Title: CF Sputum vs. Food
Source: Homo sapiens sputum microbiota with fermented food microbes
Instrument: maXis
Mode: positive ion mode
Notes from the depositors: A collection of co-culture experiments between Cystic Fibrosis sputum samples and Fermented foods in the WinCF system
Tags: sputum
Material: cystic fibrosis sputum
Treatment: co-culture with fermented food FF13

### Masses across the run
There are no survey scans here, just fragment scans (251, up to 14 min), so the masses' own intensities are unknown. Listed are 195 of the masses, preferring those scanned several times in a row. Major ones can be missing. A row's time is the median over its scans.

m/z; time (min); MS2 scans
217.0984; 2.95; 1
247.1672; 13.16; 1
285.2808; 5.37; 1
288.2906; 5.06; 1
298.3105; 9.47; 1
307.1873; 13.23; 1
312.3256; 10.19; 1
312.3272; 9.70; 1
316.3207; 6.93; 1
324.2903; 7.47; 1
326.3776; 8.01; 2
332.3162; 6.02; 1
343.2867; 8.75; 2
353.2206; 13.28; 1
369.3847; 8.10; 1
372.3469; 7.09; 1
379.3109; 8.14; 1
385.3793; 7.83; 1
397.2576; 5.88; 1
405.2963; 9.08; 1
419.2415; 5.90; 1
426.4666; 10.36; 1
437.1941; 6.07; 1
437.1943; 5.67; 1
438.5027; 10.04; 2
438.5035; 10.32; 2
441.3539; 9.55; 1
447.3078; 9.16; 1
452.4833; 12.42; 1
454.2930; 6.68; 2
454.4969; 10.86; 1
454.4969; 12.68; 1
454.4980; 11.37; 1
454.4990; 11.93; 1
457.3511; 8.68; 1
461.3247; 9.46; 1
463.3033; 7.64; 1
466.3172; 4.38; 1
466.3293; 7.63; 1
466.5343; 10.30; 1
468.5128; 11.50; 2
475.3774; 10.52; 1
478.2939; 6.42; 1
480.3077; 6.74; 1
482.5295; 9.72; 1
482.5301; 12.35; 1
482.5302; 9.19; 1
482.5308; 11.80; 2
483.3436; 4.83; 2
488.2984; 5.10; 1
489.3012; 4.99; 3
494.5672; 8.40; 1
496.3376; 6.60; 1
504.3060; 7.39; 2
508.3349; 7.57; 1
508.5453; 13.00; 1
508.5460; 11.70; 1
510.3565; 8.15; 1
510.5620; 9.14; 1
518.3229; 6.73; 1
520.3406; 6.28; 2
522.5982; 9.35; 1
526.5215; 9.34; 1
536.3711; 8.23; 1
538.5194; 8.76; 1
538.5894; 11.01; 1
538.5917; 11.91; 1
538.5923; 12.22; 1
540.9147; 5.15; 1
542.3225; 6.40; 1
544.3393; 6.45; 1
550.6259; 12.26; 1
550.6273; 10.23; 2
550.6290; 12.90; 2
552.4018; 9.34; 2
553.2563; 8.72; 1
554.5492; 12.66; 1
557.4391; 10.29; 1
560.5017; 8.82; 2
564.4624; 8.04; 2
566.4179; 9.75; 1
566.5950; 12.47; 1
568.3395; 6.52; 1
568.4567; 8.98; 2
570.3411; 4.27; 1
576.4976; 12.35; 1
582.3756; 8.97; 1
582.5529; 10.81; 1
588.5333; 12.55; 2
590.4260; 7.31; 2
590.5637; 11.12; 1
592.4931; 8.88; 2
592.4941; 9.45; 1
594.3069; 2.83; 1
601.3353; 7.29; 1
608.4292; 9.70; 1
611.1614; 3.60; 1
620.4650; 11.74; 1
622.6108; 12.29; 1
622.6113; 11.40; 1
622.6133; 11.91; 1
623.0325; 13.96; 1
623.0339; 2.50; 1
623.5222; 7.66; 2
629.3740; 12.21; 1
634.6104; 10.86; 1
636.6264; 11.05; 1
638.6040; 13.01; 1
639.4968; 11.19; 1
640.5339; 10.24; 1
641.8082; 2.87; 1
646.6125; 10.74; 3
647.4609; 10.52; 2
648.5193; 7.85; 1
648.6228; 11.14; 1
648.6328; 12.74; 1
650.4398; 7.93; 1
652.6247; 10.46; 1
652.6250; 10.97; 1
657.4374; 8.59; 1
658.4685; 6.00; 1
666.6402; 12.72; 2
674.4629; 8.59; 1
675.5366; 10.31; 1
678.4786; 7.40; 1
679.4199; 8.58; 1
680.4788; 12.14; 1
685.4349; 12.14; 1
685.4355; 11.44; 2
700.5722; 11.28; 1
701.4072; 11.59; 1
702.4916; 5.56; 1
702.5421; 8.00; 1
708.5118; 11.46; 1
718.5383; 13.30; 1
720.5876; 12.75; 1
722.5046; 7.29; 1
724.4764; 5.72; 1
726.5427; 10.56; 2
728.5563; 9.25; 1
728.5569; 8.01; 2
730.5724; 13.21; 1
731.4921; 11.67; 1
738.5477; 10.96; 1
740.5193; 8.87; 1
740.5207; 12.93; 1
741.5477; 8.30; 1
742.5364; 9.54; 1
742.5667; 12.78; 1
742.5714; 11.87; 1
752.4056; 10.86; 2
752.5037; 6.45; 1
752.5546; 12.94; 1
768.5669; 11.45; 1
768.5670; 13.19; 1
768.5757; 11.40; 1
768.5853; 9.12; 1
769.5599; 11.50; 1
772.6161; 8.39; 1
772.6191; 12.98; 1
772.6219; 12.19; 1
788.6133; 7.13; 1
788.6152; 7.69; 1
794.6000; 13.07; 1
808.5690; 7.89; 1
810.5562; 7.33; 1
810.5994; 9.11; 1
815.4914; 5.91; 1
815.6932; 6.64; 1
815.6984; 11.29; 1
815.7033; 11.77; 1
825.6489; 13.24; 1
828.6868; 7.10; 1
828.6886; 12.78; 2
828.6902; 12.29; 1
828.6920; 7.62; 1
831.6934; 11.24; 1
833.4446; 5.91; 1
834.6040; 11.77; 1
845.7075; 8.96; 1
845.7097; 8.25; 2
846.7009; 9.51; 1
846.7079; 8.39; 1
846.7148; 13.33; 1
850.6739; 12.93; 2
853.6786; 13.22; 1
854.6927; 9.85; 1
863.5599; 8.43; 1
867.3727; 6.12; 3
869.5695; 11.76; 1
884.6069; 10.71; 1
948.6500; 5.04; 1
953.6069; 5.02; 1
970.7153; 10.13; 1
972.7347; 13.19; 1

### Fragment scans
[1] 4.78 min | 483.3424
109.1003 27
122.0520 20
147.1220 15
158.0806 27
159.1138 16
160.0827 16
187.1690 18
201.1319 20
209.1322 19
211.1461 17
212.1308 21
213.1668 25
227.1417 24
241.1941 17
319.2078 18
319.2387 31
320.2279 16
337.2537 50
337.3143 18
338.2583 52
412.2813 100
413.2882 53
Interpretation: [M+NH4]+ of C26H43NO6; probably glycocholic acid, CC(CCC(=O)NCC(=O)O)C1CCC2C3C(O)CC4CC(O)CCC4(C)C3CC(O)C12C or a near isomer.

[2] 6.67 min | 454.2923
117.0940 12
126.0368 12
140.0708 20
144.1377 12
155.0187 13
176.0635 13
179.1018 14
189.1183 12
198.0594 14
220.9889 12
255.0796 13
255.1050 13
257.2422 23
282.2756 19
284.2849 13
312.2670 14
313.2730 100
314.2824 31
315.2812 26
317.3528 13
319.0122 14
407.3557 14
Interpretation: Lipid: LPE 16:0 (C21H44NO7P, [M+H]+).
Peak formulas, by exact mass: 140.0708 C7H10NO2+; 144.1377 C8H18NO+; 313.2730 C19H37O3+ loss of C2H8NO4P

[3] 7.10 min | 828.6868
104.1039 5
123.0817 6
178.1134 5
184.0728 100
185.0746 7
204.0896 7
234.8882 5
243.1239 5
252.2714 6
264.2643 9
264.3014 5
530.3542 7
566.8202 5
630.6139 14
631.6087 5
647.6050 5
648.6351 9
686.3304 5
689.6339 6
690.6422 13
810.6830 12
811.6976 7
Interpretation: ether phosphatidylcholine; PC O-40:2; C48H94NO7P; [M+H]+.
Peak formulas, by exact mass: 690.6422 C44H84NO4+ loss of C4H11O3P

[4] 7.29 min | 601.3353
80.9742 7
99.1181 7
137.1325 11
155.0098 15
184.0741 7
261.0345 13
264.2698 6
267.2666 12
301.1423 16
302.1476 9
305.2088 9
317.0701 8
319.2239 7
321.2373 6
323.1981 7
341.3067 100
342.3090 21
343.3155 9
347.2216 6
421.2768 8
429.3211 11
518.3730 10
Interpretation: Likely the lipid LPI 18:0 (C27H53O12P, [M+H]+). Confidence 0.75.
Peak formulas, by exact mass: 80.9742 H2O3P+; 137.1325 C10H17+; 155.0098 C3H8O5P+; 301.1423 C11H26O7P+; 323.1981 C15H32O5P+; 341.3067 C21H41O3+; 429.3211 C24H45O6+ loss of C3H9O6P

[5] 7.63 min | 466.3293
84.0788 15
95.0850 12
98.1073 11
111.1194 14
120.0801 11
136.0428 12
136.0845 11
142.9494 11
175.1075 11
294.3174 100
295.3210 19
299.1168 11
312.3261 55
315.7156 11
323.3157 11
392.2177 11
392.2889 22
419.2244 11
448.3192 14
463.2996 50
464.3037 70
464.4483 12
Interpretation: Likely the lipid LPE O-18:1 (C23H48NO6P, [M+H]+).

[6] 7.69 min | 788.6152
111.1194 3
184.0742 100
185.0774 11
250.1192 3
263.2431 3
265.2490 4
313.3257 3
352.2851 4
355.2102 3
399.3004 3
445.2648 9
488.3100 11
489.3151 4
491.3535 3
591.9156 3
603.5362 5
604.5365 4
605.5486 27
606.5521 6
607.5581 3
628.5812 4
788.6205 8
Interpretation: [M+H]+ of PC 36:1, C44H86NO8P (rule-based lipid annotation).
Peak formulas, by exact mass: 352.2851 C21H38NO3+; 603.5362 C39H71O4+; 605.5486 C39H73O4+ loss of C5H14NO4P; 788.6205 C44H87NO8P+ precursor

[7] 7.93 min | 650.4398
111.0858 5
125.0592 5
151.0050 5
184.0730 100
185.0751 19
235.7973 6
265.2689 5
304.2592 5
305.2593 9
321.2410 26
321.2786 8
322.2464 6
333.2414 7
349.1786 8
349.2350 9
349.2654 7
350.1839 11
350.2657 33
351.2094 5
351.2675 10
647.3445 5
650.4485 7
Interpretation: Likely the lipid PC 25:1;O (C33H64NO9P, [M+H]+). Confidence 0.75.
Peak formulas, by exact mass: 125.0592 C7H9O2+; 321.2786 C21H37O2+; 333.2414 C21H33O3+; 351.2094 C20H32O3P+

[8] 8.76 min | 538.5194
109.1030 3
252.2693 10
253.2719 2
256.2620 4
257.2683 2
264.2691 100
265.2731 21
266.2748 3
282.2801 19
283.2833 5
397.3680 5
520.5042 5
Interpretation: [M+H]+ of Cer 18:1;O2/16:0, C34H67NO3 (rule-based lipid annotation).
Peak formulas, by exact mass: 252.2693 C17H34N+; 264.2691 C18H34N+; 282.2801 C18H36NO+; 397.3680 C25H49O3+ loss of C9H19N

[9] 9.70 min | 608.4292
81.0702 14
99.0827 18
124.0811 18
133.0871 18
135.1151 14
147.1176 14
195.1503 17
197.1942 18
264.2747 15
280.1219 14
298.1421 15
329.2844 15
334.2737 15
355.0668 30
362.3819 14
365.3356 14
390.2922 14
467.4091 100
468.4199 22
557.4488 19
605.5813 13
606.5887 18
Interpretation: phosphatidylethanolamine; PE 26:0; C31H62NO8P; [M+H]+.
Peak formulas, by exact mass: 81.0702 C6H9+; 147.1176 C11H15+; 280.1219 C15H21O3P+•; 298.1421 C11H25NO6P+; 329.2844 C23H37O+; 334.2737 C21H36NO2+; 467.4091 C29H55O4+ loss of C2H8NO4P

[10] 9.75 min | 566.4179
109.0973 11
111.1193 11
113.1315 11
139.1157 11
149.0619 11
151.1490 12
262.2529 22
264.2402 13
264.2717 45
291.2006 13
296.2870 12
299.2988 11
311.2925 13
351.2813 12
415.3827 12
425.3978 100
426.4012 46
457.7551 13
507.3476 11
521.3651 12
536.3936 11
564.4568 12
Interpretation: [M+H]+ of LPE 24:0, C29H60NO7P (rule-based lipid annotation).
Peak formulas, by exact mass: 151.1490 C11H19+; 262.2529 C18H32N+; 415.3827 C28H49NO+•; 425.3978 C27H53O3+ loss of C2H8NO4P; 507.3476 C26H52O7P+ loss of C3H9N

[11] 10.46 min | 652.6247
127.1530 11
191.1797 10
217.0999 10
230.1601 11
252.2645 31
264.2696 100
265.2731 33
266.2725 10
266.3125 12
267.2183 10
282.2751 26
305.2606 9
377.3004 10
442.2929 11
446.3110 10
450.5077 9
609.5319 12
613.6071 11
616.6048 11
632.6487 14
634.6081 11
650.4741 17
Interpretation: Likely the lipid Cer 41:1;O3 (C41H81NO4, [M+H]+). Some main peaks are unassigned, so the spectrum may be mixed.

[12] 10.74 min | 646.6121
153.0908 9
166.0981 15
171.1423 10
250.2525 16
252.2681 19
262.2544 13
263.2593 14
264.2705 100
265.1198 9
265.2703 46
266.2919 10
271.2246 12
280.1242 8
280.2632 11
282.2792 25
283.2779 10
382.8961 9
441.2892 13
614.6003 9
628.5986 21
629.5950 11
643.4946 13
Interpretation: Cer 18:1;O2/24:2, C42H79NO3, [M+H]+; ceramide by its class-specific fragments. Double-bond positions are not determined.
Peak formulas, by exact mass: 153.0908 C9H13O2+; 250.2525 C17H32N+; 252.2681 C17H34N+; 262.2544 C18H32N+; 280.2632 C18H34NO+; 282.2792 C18H36NO+

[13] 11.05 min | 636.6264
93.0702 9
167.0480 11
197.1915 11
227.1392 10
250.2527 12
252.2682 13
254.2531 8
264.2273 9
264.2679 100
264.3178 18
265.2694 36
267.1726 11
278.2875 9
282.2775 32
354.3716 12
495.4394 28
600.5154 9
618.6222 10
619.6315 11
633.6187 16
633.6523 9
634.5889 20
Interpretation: ceramide; Cer 18:1;O2/23:0; C41H81NO3; [M+H]+.
Peak formulas, by exact mass: 93.0702 C7H9+; 250.2527 C17H32N+; 252.2682 C17H34N+; 264.2679 C18H34N+; 618.6222 C41H80NO2+ loss of H2O

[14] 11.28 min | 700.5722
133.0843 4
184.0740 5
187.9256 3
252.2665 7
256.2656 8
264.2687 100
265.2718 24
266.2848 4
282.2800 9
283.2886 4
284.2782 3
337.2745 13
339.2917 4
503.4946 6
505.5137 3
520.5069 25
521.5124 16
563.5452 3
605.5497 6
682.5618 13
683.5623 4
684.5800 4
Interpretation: Lipid: HexCer 18:1;O2/16:0 (C40H77NO8, [M+H]+).
Peak formulas, by exact mass: 264.2687 C18H34N+; 266.2848 C18H36N+; 282.2800 C18H36NO+; 337.2745 C21H37O3+; 605.5497 C39H73O4+ loss of CH5NO4; 682.5618 C40H76NO7+ loss of H2O

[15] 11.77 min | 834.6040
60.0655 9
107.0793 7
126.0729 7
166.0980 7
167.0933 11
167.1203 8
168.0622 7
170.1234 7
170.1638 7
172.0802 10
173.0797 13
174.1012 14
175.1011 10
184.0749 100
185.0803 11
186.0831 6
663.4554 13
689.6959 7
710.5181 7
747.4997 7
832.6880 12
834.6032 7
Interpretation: PC 40:6, C48H84NO8P, [M+H]+; phosphatidylcholine by its class-specific fragments.
Peak formulas, by exact mass: 747.4997 C43H72O8P+ loss of C5H13N; 834.6032 C48H85NO8P+ precursor

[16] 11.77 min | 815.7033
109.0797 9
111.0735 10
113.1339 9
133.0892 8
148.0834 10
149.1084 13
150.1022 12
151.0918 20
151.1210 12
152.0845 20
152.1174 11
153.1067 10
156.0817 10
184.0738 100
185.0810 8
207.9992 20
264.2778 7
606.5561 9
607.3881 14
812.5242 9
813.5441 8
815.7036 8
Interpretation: sphingomyelin; SM 42:1;O2; C47H95N2O6P; [M+H]+.
Peak formulas, by exact mass: 156.0817 C11H10N+; 815.7036 C47H96N2O6P+ precursor

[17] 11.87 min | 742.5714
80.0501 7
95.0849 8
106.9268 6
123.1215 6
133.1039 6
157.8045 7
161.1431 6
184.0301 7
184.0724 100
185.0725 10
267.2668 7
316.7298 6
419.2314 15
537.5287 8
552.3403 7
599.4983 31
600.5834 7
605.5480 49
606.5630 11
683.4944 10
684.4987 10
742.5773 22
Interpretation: ether phosphatidylcholine; PC O-34:3; C42H80NO7P; [M+H]+.
Peak formulas, by exact mass: 80.0501 C5H6N+; 95.0849 C7H11+; 684.4987 C38H71NO7P+ loss of C4H10; 742.5773 C42H81NO7P+ precursor

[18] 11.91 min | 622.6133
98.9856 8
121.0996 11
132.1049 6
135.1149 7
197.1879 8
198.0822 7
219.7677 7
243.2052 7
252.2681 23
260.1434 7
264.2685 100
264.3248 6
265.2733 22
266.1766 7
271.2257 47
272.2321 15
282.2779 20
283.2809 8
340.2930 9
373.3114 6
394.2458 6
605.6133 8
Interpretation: Cer 18:1;O2/22:0, C40H79NO3, [M+H]+; ceramide by its class-specific fragments.
Peak formulas, by exact mass: 252.2681 C17H34N+; 264.2685 C18H34N+

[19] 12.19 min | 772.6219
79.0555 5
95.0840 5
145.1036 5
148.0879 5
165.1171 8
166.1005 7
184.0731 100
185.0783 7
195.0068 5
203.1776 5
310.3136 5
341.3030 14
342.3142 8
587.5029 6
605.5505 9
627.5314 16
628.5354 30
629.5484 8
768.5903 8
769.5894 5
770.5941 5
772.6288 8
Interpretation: ether phosphatidylcholine; PC O-36:2; C44H86NO7P; [M+H]+.
Peak formulas, by exact mass: 605.5505 C39H73O4+ loss of C5H14NO3P; 629.5484 C41H73O4+; 772.6288 C44H87NO7P+ precursor

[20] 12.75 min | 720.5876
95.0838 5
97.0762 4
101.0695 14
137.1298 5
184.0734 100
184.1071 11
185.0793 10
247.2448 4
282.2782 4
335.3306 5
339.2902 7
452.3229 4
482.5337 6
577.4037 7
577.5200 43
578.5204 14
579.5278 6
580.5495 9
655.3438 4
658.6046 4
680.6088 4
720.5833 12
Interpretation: Lipid: PC O-32:0 (C40H82NO7P, [M+H]+).
Peak formulas, by exact mass: 282.2782 C18H36NO+; 335.3306 C23H43O+; 339.2902 C21H39O3+; 577.5200 C37H69O4+; 720.5833 C40H83NO7P+ precursor

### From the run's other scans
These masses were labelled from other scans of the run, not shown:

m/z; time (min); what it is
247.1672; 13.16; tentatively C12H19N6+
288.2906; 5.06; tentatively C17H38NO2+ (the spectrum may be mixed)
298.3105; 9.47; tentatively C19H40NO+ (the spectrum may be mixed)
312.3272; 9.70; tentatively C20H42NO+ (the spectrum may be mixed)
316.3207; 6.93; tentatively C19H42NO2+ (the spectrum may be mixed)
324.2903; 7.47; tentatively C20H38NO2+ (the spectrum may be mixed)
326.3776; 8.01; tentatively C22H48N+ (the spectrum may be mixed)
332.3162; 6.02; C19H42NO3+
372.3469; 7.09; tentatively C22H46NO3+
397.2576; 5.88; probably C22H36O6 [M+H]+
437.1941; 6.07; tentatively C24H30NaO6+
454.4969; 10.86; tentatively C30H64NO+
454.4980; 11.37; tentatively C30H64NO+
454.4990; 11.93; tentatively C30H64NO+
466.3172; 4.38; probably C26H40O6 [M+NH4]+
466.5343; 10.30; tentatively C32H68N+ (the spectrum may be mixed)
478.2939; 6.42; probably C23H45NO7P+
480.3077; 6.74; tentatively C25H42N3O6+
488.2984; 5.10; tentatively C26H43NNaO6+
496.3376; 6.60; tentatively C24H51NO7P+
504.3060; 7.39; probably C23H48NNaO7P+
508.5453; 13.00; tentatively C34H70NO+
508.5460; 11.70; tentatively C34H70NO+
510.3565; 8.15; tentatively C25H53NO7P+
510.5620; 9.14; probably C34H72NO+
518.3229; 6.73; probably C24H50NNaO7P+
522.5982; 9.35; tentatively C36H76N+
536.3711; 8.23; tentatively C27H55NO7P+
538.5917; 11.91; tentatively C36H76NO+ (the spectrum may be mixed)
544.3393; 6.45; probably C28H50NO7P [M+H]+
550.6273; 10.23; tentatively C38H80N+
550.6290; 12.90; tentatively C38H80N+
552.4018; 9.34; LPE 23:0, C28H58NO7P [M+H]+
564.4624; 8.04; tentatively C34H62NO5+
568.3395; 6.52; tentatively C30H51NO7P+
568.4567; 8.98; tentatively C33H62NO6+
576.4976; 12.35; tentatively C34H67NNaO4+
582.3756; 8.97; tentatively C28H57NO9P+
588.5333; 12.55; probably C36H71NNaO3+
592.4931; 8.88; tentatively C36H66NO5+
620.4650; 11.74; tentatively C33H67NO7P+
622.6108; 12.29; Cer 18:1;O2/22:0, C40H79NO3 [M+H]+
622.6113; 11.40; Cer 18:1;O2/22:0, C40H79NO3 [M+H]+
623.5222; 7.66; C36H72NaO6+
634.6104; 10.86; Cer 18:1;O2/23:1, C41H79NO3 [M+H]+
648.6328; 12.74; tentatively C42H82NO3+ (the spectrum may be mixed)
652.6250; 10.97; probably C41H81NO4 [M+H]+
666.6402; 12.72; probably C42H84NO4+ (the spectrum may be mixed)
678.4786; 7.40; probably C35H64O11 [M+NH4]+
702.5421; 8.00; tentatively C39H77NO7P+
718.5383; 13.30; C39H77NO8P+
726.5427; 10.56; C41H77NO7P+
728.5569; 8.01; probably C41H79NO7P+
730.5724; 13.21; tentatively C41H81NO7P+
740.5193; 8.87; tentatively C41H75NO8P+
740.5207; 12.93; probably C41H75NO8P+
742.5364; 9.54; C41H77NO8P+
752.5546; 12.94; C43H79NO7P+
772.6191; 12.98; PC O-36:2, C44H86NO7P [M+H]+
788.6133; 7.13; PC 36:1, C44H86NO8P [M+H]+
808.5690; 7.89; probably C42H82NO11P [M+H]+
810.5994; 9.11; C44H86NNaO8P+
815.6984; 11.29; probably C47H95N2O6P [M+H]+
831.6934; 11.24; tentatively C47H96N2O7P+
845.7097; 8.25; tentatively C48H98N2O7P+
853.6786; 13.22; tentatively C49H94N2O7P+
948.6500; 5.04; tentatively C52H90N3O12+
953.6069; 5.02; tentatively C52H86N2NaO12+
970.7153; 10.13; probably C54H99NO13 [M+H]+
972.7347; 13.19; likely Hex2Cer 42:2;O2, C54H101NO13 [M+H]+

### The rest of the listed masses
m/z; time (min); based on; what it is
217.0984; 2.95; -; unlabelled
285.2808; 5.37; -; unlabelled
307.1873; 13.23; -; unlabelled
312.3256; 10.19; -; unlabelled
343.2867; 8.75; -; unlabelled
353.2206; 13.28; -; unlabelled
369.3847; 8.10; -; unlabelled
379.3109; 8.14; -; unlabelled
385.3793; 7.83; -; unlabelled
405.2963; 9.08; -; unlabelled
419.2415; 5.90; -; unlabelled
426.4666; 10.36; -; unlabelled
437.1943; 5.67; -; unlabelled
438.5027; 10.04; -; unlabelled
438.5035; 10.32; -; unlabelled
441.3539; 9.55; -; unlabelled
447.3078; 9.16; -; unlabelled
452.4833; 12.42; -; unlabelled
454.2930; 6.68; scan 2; LPE 16:0, C21H44NO7P [M+H]+
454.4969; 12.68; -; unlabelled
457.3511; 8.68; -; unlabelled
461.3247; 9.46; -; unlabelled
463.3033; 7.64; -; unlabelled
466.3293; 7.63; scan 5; likely LPE O-18:1, C23H48NO6P [M+H]+
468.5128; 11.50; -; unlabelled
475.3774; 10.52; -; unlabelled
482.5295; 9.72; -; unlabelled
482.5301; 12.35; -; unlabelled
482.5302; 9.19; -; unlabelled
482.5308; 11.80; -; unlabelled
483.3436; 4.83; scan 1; likely glycocholic acid or an isomer, C26H43NO6 [M+NH4]+
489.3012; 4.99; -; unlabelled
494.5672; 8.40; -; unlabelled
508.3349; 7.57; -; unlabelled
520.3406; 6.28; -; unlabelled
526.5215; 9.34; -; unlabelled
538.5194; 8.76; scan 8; Cer 18:1;O2/16:0, C34H67NO3 [M+H]+
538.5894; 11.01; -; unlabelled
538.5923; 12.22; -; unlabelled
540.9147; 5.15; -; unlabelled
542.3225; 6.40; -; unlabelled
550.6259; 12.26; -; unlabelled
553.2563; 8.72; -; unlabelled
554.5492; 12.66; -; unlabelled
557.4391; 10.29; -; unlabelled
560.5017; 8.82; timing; probably [M+Na]+ of the molecule that gives 538.5194 (Cer 18:1;O2/16:0)
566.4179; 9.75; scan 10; LPE 24:0, C29H60NO7P [M+H]+
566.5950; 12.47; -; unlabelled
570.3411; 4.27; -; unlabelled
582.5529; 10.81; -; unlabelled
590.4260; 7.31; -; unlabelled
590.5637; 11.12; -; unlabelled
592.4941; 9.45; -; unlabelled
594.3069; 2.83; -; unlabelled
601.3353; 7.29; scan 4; likely LPI 18:0, C27H53O12P [M+H]+
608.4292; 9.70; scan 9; PE 26:0, C31H62NO8P [M+H]+
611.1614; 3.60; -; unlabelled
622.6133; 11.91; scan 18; Cer 18:1;O2/22:0, C40H79NO3 [M+H]+
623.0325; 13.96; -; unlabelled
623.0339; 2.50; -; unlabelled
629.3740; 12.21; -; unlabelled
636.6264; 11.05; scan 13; Cer 18:1;O2/23:0, C41H81NO3 [M+H]+
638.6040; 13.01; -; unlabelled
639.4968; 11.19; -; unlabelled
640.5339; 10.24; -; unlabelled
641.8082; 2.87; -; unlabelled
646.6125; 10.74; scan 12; Cer 18:1;O2/24:2, C42H79NO3 [M+H]+
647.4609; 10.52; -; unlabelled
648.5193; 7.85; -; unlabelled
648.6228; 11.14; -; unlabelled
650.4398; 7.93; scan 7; likely PC 25:1;O, C33H64NO9P [M+H]+
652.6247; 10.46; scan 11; likely Cer 41:1;O3, C41H81NO4 [M+H]+ (the spectrum may be mixed)
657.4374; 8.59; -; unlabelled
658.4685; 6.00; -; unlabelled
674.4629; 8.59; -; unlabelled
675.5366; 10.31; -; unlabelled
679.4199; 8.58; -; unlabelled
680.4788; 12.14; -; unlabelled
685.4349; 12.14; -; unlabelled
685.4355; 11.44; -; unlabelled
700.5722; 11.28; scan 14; HexCer 18:1;O2/16:0, C40H77NO8 [M+H]+
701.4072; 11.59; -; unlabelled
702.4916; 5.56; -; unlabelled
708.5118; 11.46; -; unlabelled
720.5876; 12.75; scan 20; PC O-32:0, C40H82NO7P [M+H]+
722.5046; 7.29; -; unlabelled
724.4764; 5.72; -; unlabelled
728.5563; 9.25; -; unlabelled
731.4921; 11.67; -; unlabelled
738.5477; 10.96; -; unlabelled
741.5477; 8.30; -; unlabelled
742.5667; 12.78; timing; probably [M+Na]+ of the molecule that gives 720.5876 (PC O-32:0)
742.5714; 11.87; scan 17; PC O-34:3, C42H80NO7P [M+H]+
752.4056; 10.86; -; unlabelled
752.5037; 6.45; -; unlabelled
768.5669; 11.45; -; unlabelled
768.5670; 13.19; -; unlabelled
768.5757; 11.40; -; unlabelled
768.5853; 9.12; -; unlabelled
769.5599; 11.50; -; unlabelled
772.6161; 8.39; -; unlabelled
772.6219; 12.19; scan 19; PC O-36:2, C44H86NO7P [M+H]+
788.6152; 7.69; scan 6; PC 36:1, C44H86NO8P [M+H]+
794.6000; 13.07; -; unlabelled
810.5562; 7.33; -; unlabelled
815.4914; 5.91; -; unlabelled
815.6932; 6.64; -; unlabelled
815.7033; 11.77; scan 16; SM 42:1;O2, C47H95N2O6P [M+H]+
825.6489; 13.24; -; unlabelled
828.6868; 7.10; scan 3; PC O-40:2, C48H94NO7P [M+H]+
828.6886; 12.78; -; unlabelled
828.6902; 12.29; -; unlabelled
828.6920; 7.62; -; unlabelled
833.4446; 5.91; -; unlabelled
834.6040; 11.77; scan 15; PC 40:6, C48H84NO8P [M+H]+
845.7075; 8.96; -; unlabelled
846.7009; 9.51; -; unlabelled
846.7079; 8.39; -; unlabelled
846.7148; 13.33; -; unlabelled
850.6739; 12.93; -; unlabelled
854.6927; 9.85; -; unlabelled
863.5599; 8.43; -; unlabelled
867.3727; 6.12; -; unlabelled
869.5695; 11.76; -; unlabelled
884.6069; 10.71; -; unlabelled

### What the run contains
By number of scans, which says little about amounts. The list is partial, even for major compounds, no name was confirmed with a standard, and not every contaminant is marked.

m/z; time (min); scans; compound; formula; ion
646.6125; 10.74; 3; Cer 18:1;O2/24:2; C42H79NO3; [M+H]+
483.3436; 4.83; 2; likely glycocholic acid or an isomer; C26H43NO6; [M+NH4]+
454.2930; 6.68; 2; LPE 16:0; C21H44NO7P; [M+H]+
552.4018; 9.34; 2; LPE 23:0; C28H58NO7P; [M+H]+
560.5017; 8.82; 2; Cer 18:1;O2/16:0; C34H67NO3; probably [M+Na]+
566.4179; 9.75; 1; LPE 24:0; C29H60NO7P; [M+H]+
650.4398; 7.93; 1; likely PC 25:1;O; C33H64NO9P; [M+H]+
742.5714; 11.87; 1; PC O-34:3; C42H80NO7P; [M+H]+
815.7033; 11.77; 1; SM 42:1;O2; C47H95N2O6P; [M+H]+
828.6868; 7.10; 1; PC O-40:2; C48H94NO7P; [M+H]+
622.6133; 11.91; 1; Cer 18:1;O2/22:0; C40H79NO3; [M+H]+
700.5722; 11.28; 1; HexCer 18:1;O2/16:0; C40H77NO8; [M+H]+
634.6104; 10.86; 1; Cer 18:1;O2/23:1; C41H79NO3; [M+H]+
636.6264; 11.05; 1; Cer 18:1;O2/23:0; C41H81NO3; [M+H]+
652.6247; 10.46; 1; likely Cer 41:1;O3 (the spectrum may be mixed); C41H81NO4; [M+H]+
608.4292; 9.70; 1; PE 26:0; C31H62NO8P; [M+H]+
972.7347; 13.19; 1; likely Hex2Cer 42:2;O2; C54H101NO13; [M+H]+
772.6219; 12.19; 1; PC O-36:2; C44H86NO7P; [M+H]+
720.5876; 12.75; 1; PC O-32:0; C40H82NO7P; [M+H]+
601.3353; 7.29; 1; likely LPI 18:0; C27H53O12P; [M+H]+
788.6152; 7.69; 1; PC 36:1; C44H86NO8P; [M+H]+
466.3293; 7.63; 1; likely LPE O-18:1; C23H48NO6P; [M+H]+
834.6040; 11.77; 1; PC 40:6; C48H84NO8P; [M+H]+